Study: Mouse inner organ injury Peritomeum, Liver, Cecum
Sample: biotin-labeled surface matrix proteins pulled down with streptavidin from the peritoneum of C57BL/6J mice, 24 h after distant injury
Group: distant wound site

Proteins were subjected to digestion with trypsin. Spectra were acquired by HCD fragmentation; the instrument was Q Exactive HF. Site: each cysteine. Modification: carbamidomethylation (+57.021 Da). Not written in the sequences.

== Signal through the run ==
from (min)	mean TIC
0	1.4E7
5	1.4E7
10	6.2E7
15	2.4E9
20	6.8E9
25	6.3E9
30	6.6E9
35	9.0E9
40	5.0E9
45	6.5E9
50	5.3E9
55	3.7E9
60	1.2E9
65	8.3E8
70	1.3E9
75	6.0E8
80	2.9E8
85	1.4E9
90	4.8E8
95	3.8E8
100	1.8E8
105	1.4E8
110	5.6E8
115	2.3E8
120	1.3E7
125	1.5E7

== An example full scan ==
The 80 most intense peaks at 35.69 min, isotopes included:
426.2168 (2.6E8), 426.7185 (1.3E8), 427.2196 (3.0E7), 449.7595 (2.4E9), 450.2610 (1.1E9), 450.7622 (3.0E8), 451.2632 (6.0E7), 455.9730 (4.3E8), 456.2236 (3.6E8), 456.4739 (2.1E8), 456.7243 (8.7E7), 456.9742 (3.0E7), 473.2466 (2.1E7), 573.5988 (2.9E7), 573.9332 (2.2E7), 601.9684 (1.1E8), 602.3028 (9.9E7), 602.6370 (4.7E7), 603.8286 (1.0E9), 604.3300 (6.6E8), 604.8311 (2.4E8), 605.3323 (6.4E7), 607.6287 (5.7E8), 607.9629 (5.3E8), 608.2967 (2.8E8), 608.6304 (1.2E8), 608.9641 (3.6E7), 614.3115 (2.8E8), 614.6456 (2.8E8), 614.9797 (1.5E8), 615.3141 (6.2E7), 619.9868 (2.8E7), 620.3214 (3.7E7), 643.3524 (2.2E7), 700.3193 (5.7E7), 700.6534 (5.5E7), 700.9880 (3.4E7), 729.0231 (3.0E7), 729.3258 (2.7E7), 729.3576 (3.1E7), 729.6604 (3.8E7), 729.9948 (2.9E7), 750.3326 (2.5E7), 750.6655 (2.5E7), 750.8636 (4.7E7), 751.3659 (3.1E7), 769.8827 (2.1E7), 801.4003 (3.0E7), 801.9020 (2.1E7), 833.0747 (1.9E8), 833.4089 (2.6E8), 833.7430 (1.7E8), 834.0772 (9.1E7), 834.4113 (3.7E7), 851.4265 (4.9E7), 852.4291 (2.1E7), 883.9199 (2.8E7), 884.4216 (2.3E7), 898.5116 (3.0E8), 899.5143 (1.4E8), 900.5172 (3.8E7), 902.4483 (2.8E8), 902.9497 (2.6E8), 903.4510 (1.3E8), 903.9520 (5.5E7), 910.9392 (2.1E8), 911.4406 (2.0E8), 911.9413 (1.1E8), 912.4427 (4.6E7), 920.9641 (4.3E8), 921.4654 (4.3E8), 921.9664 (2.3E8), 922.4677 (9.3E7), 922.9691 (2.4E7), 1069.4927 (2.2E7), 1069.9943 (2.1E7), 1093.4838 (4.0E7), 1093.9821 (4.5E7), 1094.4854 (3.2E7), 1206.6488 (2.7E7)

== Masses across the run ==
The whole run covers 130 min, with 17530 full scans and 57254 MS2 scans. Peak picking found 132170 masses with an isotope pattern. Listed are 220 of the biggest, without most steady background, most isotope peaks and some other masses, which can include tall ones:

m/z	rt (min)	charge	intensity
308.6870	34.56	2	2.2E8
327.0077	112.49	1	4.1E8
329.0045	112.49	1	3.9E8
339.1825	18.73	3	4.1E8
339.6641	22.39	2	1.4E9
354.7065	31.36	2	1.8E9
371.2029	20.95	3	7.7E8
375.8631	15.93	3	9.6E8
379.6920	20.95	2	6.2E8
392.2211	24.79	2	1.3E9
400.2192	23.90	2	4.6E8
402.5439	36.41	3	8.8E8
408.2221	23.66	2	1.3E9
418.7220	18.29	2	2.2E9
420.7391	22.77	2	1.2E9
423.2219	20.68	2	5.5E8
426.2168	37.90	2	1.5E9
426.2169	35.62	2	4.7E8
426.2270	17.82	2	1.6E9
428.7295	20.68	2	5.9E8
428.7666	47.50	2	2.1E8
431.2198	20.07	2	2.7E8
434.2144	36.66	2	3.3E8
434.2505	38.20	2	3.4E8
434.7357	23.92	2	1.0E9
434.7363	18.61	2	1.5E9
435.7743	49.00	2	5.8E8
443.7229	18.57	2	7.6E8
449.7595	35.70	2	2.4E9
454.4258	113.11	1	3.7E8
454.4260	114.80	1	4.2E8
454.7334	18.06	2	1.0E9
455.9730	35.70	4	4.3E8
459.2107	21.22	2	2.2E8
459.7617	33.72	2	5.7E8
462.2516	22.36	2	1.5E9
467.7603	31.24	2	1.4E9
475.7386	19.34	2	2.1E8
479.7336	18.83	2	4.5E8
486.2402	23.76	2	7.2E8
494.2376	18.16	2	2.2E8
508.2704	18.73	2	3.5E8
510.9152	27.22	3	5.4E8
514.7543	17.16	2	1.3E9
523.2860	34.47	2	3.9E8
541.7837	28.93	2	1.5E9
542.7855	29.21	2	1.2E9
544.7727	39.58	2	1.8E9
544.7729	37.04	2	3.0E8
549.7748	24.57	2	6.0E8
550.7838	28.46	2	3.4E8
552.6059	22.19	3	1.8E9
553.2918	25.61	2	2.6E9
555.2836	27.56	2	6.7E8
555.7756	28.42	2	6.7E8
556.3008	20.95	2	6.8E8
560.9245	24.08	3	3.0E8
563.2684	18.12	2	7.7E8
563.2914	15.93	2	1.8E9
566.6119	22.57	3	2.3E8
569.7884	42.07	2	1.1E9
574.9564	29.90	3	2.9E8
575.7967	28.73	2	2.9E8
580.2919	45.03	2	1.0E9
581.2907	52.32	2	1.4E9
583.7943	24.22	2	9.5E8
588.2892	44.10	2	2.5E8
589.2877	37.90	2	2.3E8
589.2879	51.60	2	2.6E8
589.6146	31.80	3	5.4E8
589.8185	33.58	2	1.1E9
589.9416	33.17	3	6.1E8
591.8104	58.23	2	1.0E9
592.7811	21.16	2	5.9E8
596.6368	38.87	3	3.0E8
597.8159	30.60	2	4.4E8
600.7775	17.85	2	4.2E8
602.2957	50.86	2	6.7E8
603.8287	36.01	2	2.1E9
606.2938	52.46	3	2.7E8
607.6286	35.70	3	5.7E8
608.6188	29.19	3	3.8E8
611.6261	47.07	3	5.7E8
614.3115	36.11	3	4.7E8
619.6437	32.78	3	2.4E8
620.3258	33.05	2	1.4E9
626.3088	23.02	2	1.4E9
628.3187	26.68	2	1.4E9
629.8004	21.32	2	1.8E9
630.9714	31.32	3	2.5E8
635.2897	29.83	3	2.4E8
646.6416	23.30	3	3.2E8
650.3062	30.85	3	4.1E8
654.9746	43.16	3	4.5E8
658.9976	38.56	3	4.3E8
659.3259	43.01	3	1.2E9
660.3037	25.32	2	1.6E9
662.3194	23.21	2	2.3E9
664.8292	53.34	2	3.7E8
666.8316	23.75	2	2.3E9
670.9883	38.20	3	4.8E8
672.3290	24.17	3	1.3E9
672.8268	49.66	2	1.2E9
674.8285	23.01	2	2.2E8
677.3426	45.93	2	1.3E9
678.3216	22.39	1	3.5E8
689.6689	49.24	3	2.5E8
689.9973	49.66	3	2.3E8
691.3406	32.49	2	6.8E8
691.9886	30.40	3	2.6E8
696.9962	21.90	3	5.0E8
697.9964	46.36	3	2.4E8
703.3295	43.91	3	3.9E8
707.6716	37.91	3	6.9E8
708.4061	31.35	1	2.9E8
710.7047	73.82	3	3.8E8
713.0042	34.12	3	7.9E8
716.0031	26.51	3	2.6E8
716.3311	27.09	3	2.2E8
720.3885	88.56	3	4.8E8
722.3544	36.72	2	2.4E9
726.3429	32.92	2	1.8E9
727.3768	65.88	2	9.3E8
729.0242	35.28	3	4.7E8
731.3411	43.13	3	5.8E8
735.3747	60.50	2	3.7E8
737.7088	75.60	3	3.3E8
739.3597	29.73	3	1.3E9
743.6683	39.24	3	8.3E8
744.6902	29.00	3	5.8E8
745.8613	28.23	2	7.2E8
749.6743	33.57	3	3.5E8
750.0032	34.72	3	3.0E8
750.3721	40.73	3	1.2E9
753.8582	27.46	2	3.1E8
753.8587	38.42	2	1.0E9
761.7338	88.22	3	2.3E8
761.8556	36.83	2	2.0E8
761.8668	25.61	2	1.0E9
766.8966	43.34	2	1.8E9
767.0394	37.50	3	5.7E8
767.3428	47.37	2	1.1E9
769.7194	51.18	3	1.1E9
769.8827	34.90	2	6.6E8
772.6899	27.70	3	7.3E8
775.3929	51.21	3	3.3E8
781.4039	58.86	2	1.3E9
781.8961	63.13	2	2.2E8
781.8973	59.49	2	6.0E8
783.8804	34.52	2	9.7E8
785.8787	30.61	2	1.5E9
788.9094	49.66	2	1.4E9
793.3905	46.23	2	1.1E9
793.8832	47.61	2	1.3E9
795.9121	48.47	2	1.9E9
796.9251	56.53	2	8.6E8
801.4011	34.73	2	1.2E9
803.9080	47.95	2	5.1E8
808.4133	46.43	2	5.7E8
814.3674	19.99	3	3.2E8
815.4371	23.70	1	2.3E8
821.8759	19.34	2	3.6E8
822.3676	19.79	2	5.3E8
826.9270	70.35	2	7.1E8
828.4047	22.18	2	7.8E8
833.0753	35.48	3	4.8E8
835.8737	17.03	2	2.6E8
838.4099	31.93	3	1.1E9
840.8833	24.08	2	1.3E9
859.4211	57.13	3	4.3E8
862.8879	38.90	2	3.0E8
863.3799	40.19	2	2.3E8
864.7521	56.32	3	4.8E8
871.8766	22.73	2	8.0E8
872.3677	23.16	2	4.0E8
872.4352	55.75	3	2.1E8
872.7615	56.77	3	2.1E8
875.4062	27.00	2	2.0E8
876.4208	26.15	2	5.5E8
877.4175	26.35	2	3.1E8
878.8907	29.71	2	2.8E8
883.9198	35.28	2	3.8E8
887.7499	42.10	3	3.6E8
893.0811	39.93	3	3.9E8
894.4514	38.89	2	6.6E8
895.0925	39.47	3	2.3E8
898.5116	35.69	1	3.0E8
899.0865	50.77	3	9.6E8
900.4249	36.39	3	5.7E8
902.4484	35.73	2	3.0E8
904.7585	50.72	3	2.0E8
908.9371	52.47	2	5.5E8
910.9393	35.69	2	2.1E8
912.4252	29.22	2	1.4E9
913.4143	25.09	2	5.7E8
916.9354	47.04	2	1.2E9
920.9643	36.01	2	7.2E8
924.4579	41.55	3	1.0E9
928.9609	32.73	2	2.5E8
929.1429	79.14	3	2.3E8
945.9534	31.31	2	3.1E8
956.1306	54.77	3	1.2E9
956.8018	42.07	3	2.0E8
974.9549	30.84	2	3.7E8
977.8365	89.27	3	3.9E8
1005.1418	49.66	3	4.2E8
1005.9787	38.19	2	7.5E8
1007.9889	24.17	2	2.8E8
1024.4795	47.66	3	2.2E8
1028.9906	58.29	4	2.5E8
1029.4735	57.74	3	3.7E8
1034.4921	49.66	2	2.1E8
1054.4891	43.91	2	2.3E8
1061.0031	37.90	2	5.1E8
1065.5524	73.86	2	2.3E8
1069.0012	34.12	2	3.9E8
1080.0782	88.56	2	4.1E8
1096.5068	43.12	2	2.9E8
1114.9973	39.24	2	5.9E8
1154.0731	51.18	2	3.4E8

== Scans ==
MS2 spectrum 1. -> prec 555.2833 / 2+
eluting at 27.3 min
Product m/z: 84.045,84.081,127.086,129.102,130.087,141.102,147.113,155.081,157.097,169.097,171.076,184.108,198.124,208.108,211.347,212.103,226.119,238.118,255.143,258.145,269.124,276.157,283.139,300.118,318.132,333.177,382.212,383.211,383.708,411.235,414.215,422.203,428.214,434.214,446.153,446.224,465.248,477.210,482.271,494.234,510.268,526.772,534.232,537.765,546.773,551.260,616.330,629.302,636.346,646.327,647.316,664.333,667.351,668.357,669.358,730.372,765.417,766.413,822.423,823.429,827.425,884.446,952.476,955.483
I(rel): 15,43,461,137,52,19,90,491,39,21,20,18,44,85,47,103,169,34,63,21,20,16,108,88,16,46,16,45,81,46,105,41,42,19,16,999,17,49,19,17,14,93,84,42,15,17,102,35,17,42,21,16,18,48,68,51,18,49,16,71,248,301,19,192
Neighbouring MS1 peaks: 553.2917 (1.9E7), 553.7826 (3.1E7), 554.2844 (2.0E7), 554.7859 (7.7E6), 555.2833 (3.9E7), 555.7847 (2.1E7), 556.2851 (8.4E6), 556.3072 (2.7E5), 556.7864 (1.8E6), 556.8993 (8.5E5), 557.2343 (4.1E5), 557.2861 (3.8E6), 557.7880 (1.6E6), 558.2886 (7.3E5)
Ions assigned: 147.113 is y1; 276.157 is y2; 333.177 is y3; 446.224 is y4; 616.330 is y6; 730.372 is y7; 827.425 is y8; 414.215 is y8²⁺; 884.446 is y9; 955.483 is y10; 526.772 is y11²⁺; 155.081 is b2; 226.119 is b3; 283.139 is b4; 494.234 is b6; 551.260 is b7; 129.102 is y1-H2O; 130.087 is y1-NH3; 258.145 is y2-H2O; 428.214 is y4-H2O; 434.214 is y9-NH3²⁺; 208.108 is b3-H2O; 477.210 is b6-NH3; 534.232 is b7-NH3; 646.327 is b8-H2O; 647.316 is b8-NH3; 127.086 is a2; 198.124 is a3; 255.143 is a4; 546.773 is precursor-NH3²⁺; 141.102 is internal PA-CO; 169.097 is internal PA; 171.076 is internal P[Oxidation]G; 184.108 is internal PN-CO; 212.103 is internal PN; 269.124 is internal GPN; 300.118 is internal P[Oxidation]GE; 84.045 is E-H2O immonium; 84.081 is K-NH3 immonium
Best candidate: GPAGPNGIP[Oxidation]GEK
Match confidence: high, 90%

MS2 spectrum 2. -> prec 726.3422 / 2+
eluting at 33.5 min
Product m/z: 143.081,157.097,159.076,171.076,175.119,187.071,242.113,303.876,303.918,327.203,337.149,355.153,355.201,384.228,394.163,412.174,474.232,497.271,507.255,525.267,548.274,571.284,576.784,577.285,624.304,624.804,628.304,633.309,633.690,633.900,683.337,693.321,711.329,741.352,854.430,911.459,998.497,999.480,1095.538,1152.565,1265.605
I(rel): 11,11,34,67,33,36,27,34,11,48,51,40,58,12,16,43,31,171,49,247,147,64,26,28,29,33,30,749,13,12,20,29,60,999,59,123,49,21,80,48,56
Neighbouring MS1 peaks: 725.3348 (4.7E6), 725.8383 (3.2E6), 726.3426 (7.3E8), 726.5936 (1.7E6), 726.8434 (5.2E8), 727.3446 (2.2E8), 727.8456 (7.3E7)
Ions assigned: 175.119 is y1; 474.232 is y4; 571.284 is y5; 628.304 is y6; 741.352 is y7; 854.430 is y8; 911.459 is y9; 998.497 is y10; 1095.538 is y11; 548.274 is y11²⁺; 1152.565 is y12; 576.784 is y12²⁺; 1265.605 is y13; 633.309 is y13²⁺; 187.071 is b2; 711.329 is b8; 624.304 is y13-H2O²⁺; 624.804 is y13-NH3²⁺; 693.321 is b8-H2O; 159.076 is a2; 683.337 is a8; 143.081 is internal P[Oxidation]G-CO; 171.076 is internal P[Oxidation]G; 242.113 is internal GPS; 525.267 is internal P[Oxidation]GPSGL; 577.285 is y12²⁺ M+1
Best candidate: GEP[Oxidation]GPSGLP[Oxidation]GPP[Oxidation]GER
Match confidence: moderate, 75%

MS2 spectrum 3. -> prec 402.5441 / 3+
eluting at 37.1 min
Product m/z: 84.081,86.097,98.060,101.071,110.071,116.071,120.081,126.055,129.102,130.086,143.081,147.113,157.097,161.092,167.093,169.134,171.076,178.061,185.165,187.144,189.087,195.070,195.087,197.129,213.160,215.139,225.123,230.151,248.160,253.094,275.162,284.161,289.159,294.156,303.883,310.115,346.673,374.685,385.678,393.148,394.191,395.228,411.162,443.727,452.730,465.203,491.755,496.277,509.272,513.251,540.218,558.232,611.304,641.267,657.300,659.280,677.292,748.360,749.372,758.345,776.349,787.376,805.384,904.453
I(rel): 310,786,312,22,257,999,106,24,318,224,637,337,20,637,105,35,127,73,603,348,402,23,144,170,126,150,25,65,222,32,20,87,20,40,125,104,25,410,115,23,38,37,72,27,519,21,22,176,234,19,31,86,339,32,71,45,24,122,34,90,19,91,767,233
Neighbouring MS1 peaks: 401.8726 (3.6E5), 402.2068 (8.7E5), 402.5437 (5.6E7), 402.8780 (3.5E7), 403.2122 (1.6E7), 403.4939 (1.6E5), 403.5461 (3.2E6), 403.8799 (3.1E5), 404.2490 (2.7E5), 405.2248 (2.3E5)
Ions assigned: 147.113 is y1; 248.160 is y2; 395.228 is y3; 496.277 is y4; 611.304 is y5; 748.360 is y6; 374.685 is y6²⁺; 805.384 is y7; 904.453 is y8; 452.730 is y8²⁺; 509.272 is y9²⁺; 189.087 is b2; 129.102 is y1-H2O; 130.086 is y1-NH3; 230.151 is y2-H2O; 116.071 is y2-NH3²⁺; 787.376 is y7-H2O; 394.191 is y7-H2O²⁺; 443.727 is y8-H2O²⁺; 171.076 is b2-H2O; 284.161 is b3-H2O; 289.159 is b6-H2O²⁺; 346.673 is b7-H2O²⁺; 161.092 is a2; 157.097 is internal VG; 167.093 is internal GH-CO; 185.165 is internal LV-CO; 187.144 is internal TL-CO; 195.087 is internal GH; 197.129 is internal TL-H2O; 213.160 is internal LV; 215.139 is internal TL; 253.094 is internal HD; 294.156 is internal VGH; 310.115 is internal GHD; 411.162 is internal GHDT; 84.081 is K-NH3 immonium; 86.097 is L/I immonium; 110.071 is H immonium; 120.081 is F immonium
Best candidate: STLVGHDTFTK
Match confidence: very high, 99%

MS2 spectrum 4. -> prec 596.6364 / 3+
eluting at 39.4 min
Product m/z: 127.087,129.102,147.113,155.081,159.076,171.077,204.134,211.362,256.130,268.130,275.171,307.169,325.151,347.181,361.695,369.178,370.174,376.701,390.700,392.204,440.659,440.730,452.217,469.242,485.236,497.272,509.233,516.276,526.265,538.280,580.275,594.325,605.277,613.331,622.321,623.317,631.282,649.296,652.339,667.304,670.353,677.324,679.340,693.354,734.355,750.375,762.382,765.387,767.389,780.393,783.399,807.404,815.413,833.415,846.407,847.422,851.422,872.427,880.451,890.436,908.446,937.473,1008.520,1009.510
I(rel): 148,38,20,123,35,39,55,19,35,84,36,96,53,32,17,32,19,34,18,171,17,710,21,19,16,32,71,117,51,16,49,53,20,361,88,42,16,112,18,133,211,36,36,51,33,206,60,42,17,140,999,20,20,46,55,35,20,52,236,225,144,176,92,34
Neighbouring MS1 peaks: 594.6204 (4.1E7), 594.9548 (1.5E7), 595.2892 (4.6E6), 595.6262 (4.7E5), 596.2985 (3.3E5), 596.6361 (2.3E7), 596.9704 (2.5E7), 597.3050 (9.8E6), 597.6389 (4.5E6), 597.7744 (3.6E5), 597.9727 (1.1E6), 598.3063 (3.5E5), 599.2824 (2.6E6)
Ions assigned: 652.339 is y5; 780.393 is y6; 390.700 is y6²⁺; 851.422 is y7; 908.446 is y8; 783.399 is b7; 880.451 is b8; 937.473 is b9; 1008.520 is b10; 762.382 is y6-H2O; 833.415 is y7-H2O; 890.436 is y8-H2O; 765.387 is b7-H2O
Best candidate: LQIQGENPGAQSVQYR
Match confidence: low, 50%

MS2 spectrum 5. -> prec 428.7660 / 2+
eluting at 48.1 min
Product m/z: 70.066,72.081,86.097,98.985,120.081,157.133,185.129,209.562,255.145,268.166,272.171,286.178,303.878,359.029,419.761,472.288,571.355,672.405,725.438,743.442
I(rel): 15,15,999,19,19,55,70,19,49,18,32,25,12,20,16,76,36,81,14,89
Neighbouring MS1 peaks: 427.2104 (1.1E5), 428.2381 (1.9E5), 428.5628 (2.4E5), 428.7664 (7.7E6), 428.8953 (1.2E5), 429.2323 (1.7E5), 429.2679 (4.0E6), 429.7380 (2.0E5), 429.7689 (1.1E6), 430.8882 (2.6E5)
Ions assigned: 272.171 is y2; 472.288 is y4; 672.405 is y6; 743.442 is y7; 185.129 is b2; 255.145 is y2-NH3; 157.133 is a2; 419.761 is precursor-H2O²⁺; 70.066 is P immonium; 86.097 is L/I immonium
Best candidate: LASISLPR
Match confidence: very high, 98%

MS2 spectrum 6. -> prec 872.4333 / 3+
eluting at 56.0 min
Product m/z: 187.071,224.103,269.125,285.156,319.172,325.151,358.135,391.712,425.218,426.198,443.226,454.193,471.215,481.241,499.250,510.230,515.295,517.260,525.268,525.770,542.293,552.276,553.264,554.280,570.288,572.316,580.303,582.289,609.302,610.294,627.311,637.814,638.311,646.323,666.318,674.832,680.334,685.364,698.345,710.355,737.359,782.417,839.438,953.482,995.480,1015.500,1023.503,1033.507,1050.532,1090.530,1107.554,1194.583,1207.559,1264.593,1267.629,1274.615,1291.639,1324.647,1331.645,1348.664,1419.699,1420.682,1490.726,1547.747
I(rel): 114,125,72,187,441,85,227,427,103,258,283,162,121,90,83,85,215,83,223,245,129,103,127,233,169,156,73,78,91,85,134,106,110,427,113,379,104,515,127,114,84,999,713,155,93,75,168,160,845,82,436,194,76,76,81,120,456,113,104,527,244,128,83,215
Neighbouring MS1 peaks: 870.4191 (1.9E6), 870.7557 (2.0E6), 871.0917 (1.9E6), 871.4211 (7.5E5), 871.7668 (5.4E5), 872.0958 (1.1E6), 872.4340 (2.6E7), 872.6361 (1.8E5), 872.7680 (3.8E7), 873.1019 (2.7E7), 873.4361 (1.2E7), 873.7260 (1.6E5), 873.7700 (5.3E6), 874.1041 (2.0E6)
Ions assigned: 319.172 is y3; 515.295 is y5; 572.316 is y6; 685.364 is y7; 782.417 is y8; 391.712 is y8²⁺; 839.438 is y9; 953.482 is y10; 1050.532 is y11; 525.770 is y11²⁺; 1107.554 is y12; 554.280 is y12²⁺; 1194.583 is y13; 1291.639 is y14; 646.323 is y14²⁺; 1348.664 is y15; 674.832 is y15²⁺; 1419.699 is y16; 710.355 is y16²⁺; 1490.726 is y17; 1547.747 is y18; 1023.503 is y24²⁺; 187.071 is b2; 358.135 is b4; 471.215 is b5; 570.288 is b6; 627.311 is b7; 1267.629 is b15; 1324.647 is b16; 1033.507 is y11-NH3; 517.260 is y11-NH3²⁺; 1090.530 is y12-NH3; 1274.615 is y14-NH3; 637.814 is y14-NH3²⁺; 1331.645 is y15-NH3; 666.318 is y15-NH3²⁺; 737.359 is y17-NH3²⁺; 454.193 is b5-NH3; 552.276 is b6-H2O; 553.264 is b6-NH3; 609.302 is b7-H2O; 443.226 is a5; 542.293 is a6; 269.125 is internal GPN; 285.156 is internal NGI; 325.151 is internal GPP[Oxidation]G; 499.250 is internal PTGSVG; 510.230 is internal PSGPNG; 638.311 is y14-NH3²⁺ M+1
Best candidate: GENGIVGPTGSVGAAGPSGPNGPP[Oxidation]GPVGSR
Match confidence: high, 90%

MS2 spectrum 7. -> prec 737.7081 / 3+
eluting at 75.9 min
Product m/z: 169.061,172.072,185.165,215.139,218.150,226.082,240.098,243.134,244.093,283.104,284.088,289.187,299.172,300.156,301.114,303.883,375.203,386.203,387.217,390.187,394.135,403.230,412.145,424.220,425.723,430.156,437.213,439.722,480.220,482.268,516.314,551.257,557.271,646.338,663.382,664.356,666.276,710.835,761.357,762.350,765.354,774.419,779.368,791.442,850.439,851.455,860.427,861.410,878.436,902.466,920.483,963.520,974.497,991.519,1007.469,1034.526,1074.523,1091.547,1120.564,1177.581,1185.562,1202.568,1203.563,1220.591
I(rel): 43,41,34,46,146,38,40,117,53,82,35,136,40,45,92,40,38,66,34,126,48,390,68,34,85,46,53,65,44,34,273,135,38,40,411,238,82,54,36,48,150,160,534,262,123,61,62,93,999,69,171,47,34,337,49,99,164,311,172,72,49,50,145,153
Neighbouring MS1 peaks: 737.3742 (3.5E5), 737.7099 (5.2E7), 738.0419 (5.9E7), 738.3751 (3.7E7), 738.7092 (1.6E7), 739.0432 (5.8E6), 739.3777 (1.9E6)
Ions assigned: 218.150 is y2; 289.187 is y3; 403.230 is y4; 516.314 is y5; 663.382 is y6; 791.442 is y7; 920.483 is y8; 1034.526 is y9; 1091.547 is y10; 1220.591 is y11; 300.156 is b3; 437.213 is b4; 551.257 is b5; 779.368 is b7; 390.187 is b7²⁺; 878.436 is b8; 439.722 is b8²⁺; 991.519 is b9; 1120.564 is b10; 1177.581 is b11; 710.835 is b13²⁺; 386.203 is y4-NH3; 774.419 is y7-NH3; 902.466 is y8-H2O; 1074.523 is y10-NH3; 1203.563 is y11-NH3; 761.357 is b7-H2O; 860.427 is b8-H2O; 861.410 is b8-NH3; 974.497 is b9-NH3; 850.439 is a8; 963.520 is a9; 172.072 is internal GN; 215.139 is internal LE-CO; 226.082 is internal NE-H2O; 243.134 is internal LE; 244.093 is internal NE; 283.104 is internal EGN-H2O; 299.172 is internal INA; 301.114 is internal EGN; 375.203 is internal FIN; 430.156 is internal EGNE; 480.220 is internal HNID
Best candidate: LGEHNIDVLEGNEQFINAAK
Match confidence: very high, 99%

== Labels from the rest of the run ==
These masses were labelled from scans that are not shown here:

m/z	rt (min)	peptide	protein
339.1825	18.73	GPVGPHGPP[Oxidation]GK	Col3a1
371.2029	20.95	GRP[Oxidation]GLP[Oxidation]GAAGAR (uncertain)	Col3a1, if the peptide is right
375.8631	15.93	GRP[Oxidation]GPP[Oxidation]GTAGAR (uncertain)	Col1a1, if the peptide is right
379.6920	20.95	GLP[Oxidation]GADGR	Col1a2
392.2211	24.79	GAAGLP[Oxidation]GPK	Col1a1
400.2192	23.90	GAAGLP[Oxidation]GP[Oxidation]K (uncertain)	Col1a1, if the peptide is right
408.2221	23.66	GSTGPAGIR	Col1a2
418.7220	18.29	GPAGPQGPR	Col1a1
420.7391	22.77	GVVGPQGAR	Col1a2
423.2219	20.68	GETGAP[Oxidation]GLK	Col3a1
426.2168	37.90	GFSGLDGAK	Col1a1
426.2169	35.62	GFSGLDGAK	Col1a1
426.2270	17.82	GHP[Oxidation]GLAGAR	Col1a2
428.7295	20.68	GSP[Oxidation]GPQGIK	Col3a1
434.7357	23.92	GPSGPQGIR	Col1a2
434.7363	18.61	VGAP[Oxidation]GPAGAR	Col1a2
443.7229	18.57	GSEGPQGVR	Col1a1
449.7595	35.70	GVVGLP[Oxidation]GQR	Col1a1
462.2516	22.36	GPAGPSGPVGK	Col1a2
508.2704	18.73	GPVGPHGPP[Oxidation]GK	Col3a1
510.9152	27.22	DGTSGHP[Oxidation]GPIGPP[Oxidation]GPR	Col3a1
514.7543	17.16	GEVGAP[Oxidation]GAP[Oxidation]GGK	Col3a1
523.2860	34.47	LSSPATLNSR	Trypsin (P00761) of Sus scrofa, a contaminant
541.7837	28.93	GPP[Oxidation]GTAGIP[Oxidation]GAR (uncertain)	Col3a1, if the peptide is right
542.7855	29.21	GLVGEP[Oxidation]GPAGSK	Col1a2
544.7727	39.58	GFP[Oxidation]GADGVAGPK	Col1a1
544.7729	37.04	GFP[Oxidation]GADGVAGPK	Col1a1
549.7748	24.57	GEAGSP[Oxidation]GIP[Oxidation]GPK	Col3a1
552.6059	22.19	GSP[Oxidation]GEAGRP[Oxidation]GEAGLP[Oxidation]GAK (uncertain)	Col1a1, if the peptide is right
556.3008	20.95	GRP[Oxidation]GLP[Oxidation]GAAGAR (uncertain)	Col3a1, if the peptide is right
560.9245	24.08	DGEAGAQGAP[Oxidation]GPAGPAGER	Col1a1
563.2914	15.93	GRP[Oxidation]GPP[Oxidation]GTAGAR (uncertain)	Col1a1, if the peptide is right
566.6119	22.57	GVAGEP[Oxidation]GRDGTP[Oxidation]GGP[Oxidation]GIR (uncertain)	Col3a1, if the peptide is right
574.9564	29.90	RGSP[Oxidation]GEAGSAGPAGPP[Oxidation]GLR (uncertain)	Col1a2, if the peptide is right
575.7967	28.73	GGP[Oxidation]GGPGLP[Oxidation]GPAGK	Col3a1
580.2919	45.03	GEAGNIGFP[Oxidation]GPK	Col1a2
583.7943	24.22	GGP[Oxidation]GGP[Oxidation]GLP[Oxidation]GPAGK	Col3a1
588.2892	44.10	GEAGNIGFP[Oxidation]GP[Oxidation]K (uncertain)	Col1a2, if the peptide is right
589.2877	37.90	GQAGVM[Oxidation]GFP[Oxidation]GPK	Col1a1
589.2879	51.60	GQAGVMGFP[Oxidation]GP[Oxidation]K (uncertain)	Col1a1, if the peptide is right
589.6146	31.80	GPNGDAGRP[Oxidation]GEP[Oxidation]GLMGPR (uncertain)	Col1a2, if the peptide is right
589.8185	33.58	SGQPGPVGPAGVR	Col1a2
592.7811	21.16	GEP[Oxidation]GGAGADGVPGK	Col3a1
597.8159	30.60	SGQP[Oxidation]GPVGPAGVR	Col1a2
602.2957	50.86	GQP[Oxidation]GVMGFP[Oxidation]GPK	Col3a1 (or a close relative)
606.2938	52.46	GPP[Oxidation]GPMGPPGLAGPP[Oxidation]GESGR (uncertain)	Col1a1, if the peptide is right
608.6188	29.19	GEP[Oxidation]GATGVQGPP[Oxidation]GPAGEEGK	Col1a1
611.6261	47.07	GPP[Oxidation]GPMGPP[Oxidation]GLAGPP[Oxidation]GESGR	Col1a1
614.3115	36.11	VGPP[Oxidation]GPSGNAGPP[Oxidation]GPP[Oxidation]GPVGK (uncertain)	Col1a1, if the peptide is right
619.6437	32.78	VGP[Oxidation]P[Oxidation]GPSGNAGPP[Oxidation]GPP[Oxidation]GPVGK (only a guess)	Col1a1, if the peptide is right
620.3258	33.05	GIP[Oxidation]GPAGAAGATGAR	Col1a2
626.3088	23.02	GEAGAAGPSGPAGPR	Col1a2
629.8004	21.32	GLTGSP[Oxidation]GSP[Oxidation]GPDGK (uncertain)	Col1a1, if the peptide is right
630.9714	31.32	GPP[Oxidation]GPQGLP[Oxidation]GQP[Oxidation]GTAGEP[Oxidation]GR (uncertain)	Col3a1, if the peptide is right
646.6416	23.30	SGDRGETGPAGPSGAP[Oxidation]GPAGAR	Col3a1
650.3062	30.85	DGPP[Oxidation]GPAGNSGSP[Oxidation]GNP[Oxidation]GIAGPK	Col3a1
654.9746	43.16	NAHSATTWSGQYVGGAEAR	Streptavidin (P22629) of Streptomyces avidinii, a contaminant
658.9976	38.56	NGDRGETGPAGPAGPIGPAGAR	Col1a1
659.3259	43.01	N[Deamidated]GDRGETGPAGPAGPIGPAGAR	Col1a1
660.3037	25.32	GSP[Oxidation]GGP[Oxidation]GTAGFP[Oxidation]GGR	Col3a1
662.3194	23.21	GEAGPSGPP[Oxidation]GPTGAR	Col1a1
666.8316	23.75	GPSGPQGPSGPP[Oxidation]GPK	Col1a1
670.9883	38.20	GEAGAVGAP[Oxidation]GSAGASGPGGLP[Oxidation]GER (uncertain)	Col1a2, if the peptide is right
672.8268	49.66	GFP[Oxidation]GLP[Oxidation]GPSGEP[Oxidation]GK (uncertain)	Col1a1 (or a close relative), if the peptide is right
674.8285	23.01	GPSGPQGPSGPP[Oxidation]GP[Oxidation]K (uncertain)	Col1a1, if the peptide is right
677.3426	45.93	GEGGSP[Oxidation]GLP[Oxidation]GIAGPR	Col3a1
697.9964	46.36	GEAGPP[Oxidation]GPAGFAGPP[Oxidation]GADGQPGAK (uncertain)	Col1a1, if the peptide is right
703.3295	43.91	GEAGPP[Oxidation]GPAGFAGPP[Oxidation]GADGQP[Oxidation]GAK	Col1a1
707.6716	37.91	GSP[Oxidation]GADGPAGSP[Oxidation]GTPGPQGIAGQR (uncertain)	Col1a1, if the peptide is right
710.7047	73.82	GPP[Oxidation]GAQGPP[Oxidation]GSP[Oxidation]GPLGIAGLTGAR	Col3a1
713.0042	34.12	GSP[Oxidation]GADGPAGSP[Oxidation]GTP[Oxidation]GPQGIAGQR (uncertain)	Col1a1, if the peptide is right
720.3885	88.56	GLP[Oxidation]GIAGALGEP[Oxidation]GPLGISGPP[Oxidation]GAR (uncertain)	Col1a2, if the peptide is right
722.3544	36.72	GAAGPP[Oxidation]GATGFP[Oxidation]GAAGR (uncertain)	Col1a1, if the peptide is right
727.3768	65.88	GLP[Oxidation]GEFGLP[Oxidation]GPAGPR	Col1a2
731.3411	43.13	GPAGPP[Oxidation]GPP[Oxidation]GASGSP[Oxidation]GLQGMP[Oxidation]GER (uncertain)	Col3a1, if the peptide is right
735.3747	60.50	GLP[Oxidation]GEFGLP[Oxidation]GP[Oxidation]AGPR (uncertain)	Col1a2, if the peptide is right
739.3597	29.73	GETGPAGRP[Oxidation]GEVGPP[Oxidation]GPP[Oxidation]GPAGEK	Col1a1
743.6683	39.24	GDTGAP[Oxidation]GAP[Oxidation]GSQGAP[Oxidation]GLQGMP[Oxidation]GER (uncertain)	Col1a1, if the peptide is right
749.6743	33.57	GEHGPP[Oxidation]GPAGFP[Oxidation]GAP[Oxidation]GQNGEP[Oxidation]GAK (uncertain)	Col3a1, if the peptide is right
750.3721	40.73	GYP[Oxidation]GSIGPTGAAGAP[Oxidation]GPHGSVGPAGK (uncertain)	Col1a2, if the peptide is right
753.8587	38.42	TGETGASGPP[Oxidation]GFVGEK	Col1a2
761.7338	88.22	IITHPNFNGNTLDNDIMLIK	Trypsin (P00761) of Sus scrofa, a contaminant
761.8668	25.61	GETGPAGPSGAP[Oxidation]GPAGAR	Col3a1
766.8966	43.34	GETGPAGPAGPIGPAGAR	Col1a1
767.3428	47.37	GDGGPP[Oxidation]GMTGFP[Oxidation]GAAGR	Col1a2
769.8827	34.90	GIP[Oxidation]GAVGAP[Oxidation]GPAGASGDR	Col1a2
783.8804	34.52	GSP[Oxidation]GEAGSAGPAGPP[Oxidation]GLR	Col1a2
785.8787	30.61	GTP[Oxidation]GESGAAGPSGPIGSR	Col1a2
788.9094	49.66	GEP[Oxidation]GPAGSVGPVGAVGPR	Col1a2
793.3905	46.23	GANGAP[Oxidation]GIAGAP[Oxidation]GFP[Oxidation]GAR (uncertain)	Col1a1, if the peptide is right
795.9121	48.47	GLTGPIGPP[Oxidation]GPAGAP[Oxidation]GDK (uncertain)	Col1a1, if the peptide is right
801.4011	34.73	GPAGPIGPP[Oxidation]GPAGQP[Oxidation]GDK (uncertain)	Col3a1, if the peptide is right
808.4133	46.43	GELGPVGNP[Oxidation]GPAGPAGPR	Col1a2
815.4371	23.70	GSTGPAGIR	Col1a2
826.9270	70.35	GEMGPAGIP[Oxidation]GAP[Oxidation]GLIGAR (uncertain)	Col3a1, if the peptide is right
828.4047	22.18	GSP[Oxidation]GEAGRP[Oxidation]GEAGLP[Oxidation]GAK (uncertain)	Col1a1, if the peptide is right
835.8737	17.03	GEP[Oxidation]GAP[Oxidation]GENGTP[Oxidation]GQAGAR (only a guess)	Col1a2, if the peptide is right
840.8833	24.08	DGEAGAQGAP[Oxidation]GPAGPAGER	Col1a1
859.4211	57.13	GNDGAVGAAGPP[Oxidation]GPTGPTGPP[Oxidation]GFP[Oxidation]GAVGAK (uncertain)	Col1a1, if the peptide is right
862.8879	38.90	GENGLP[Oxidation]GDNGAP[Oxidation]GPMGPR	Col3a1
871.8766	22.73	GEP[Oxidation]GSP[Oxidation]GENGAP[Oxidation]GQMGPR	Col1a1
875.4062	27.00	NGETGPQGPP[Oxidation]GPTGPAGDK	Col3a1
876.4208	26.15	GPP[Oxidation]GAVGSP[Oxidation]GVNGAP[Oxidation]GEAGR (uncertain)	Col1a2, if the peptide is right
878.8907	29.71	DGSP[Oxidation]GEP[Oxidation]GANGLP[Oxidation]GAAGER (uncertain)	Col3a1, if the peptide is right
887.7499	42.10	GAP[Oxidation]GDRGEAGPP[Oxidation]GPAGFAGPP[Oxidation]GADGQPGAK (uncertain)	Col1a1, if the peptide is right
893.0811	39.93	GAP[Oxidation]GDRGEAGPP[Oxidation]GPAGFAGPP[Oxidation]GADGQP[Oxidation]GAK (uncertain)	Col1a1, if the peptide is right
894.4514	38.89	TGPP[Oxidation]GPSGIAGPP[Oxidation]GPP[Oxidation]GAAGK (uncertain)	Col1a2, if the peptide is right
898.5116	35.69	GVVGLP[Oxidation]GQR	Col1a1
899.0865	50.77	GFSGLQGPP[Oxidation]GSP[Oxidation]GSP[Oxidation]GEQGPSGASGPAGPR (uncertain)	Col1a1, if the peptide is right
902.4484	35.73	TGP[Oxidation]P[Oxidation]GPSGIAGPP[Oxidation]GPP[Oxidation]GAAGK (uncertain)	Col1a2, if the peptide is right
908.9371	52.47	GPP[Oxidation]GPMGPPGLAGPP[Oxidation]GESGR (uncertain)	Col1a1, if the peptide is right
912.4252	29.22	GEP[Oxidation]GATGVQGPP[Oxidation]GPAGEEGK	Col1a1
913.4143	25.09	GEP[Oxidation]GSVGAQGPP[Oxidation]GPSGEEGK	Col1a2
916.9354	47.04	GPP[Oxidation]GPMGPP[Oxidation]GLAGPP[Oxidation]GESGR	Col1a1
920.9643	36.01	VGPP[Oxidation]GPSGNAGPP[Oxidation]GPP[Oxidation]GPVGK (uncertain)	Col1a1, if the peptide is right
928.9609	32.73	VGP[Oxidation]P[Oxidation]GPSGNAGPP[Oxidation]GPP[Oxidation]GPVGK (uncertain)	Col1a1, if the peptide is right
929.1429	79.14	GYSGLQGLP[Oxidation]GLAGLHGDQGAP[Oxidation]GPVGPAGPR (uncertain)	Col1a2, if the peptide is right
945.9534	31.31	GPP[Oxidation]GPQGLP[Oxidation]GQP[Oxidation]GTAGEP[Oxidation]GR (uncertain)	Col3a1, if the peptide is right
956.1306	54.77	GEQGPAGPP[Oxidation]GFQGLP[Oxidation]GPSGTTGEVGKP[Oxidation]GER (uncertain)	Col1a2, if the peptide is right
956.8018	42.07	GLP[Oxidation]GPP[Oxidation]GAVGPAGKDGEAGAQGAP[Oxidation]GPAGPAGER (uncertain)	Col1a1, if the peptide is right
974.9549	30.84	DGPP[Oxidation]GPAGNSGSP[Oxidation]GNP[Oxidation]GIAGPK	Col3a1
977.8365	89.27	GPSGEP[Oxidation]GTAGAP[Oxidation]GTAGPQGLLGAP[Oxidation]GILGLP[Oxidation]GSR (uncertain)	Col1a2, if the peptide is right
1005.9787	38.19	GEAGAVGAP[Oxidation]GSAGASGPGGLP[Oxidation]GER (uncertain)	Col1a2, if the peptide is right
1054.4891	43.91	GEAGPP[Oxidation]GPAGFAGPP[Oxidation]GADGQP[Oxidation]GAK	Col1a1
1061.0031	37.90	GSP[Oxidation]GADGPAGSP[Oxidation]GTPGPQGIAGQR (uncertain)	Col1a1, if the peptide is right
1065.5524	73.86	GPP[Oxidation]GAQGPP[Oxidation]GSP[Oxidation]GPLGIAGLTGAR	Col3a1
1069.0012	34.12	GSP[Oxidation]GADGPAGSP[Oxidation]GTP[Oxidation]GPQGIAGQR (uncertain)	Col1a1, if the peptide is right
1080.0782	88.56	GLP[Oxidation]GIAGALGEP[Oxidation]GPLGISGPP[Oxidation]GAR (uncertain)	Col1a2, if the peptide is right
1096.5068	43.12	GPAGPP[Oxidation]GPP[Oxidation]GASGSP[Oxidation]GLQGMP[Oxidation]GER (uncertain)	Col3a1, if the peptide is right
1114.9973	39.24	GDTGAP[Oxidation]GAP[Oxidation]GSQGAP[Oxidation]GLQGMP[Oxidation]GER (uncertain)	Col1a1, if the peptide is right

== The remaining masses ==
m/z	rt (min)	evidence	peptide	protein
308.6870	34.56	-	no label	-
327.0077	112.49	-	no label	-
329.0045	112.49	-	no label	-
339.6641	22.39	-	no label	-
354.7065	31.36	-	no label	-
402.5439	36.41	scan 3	STLVGHDTFTK	Streptavidin (P22629) of Streptomyces avidinii, a contaminant
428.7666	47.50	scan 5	LASISLPR	Mpo
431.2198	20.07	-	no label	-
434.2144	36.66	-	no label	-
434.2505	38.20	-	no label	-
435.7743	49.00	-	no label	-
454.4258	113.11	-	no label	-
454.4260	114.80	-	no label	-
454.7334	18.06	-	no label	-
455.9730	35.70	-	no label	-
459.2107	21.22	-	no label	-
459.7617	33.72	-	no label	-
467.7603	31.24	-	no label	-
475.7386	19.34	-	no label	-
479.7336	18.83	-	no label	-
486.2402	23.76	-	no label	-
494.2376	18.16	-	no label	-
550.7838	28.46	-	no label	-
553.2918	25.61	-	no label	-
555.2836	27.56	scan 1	GPAGPNGIP[Oxidation]GEK	Col3a1
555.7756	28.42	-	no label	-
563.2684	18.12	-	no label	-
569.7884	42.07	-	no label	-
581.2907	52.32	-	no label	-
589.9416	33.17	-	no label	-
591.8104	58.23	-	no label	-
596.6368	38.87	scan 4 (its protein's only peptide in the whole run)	LQIQGENPGAQSVQYR (only a guess)	Ucp3, if the peptide is right (rests on one peptide)
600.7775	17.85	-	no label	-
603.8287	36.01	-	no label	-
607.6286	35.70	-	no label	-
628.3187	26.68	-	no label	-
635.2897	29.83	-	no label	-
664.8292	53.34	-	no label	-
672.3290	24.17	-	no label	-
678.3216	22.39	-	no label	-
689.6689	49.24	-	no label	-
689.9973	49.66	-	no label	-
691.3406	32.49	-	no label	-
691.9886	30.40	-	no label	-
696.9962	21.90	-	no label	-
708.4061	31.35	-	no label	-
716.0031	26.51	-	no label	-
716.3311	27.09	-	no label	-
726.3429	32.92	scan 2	GEP[Oxidation]GPSGLP[Oxidation]GPP[Oxidation]GER (uncertain)	Col1a1, if the peptide is right
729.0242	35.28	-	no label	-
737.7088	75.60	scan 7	LGEHNIDVLEGNEQFINAAK	Trypsin (P00761) of Sus scrofa, a contaminant
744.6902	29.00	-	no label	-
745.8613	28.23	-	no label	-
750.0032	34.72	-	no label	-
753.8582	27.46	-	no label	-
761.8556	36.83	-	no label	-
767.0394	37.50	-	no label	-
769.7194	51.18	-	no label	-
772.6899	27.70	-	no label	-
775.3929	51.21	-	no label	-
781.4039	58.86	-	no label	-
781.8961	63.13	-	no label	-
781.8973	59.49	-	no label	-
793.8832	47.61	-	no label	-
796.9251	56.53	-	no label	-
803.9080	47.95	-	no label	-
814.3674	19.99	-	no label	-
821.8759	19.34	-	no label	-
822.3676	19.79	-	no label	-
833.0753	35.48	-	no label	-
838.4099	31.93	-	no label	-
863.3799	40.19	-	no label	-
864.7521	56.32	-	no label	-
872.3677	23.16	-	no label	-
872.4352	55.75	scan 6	GENGIVGPTGSVGAAGPSGPNGPP[Oxidation]GPVGSR	Col1a2
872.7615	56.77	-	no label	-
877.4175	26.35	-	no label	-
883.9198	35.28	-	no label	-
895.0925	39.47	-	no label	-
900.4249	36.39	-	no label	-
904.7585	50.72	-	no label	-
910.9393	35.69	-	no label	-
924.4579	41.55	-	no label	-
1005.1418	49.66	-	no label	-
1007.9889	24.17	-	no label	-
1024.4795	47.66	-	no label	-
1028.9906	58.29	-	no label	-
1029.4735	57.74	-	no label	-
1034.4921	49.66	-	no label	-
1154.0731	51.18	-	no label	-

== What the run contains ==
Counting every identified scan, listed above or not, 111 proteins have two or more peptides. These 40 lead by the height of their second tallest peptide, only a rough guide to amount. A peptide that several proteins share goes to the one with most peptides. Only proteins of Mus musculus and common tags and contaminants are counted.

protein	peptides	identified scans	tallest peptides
Collagen alpha-1(I) chain (Col1a1, P11087)	76	828	2.4E9 2.4E9 2.3E9
Collagen alpha-2(I) chain (Col1a2, Q01149)	94	499	1.6E9 1.5E9 1.5E9
Collagen alpha-1(III) chain (Col3a1, P08121)	56	292	1.6E9 1.5E9 1.3E9
Streptavidin (P22629, Streptomyces avidinii), a common contaminant	26	177	8.8E8 4.5E8 1.7E8
Trypsin (P00761, Sus scrofa), a common contaminant	17	67	1.2E9 3.9E8 3.3E8
Collagen alpha-1(V) chain (Col5a1, O88207)	22	65	1.5E8 1.2E8 1.1E8
Collagen alpha-2(V) chain (Col5a2, Q3U962)	30	73	1.2E8 1.0E8 1.0E8
Fibrinogen beta chain (Fgb, Q8K0E8)	37	95	7.2E7 7.2E7 7.0E7
Collagen alpha-1(II) chain (Col2a1, P28481)	29	60	9.6E7 6.1E7 5.9E7
Fibrinogen gamma chain (Fgg, Q8VCM7)	33	84	1.6E8 5.6E7 5.2E7
Fibrinogen alpha chain (Fga, E9PV24)	28	73	6.4E7 5.5E7 5.3E7
Collagen type V alpha 3 chain (Col5a3, Q9JLI2)	10	23	7.6E7 4.8E7 2.8E7
Collagen alpha-1(IV) chain (Col4a1, P02463)	9	16	5.1E7 3.8E7 3.6E7
Collagen alpha-2(IV) chain (Col4a2, P08122)	13	32	4.2E7 2.7E7 9.8E6
Fibronectin (Fn1, P11276)	63	103	2.6E7 2.3E7 1.5E7
Actin, alpha skeletal muscle (Acta1, P68134)	17	32	2.3E7 2.1E7 1.9E7
Collagen alpha-2(VI) chain (Col6a2, Q02788)	19	29	3.0E7 1.9E7 1.4E7
Albumin (Alb, P07724)	16	29	2.0E7 1.6E7 6.7E6
Myosin-4 (Myh4, Q5SX39)	58	98	1.8E7 1.5E7 1.5E7
Keratin, type II cytoskeletal 1 (KRT1, P04264, Homo sapiens), a common contaminant	15	20	1.4E7 1.4E7 1.1E7
Fibrillin-1 (Fbn1, Q61554)	29	31	1.6E7 1.2E7 8.7E6
Collagen alpha-1(XI) chain (Col11a1, Q61245)	6	6	2.1E7 1.2E7 7.5E6
Collagen alpha-1(VI) chain (Col6a1, Q04857)	23	39	1.4E7 1.1E7 1.1E7
Keratin, type I cytoskeletal 10 (Krt10, P02535), a common contaminant	19	22	1.8E7 1.1E7 7.1E6
trypsin (Try10, Q792Z1)	3	8	1.4E7 1.1E7 1.5E6
Protease 1 (P15636, Achromobacter lyticus), a common contaminant	4	6	1.2E7 9.8E6 4.4E6
Albumin (ALB, P02769, Bos taurus), a common contaminant	30	46	1.3E7 9.3E6 8.1E6
Collagen, type VI, alpha 3 (Col6a3, J3QQ16)	47	61	9.5E6 9.1E6 8.1E6
Glyceraldehyde-3-phosphate dehydrogenase (Gapdh, P16858)	11	15	7.4E6 6.9E6 5.7E6
Keratin, type I cytoskeletal 9 (KRT9, P35527, Homo sapiens), a common contaminant	13	14	9.3E6 6.3E6 5.8E6
Collagen alpha-2(XI) chain (Col11a2, Q64739)	2	3	6.8E6 6.0E6
Laminin subunit gamma-1 (Lamc1, P02468)	21	27	5.8E6 5.8E6 5.3E6
Dermatopontin (Dpt, Q9QZZ6)	4	5	6.5E8 5.7E6 4.3E6
Propionyl-CoA carboxylase alpha chain, mitochondrial (Pcca, Q91ZA3)	7	8	6.1E6 5.2E6 6.4E5
Myeloperoxidase (Mpo, P11247)	18	26	2.1E8 4.6E6 4.0E6
Myosin-1 (Myh1, Q5SX40)	8	9	4.9E6 4.3E6 1.8E6
Myosin light chain 1/3, skeletal muscle isoform (Myl1, P05977)	5	7	6.4E6 4.3E6 3.8E6
Hemoglobin subunit alpha (Hba, P01942)	4	4	5.8E6 3.9E6 1.3E6
Keratin, type I cytoskeletal 10 (KRT10, P13645, Homo sapiens), a common contaminant	10	12	3.9E6 3.7E6 3.3E6
Protein-glutamine gamma-glutamyltransferase 2 (Tgm2, P21981)	19	23	4.0E6 3.6E6 3.6E6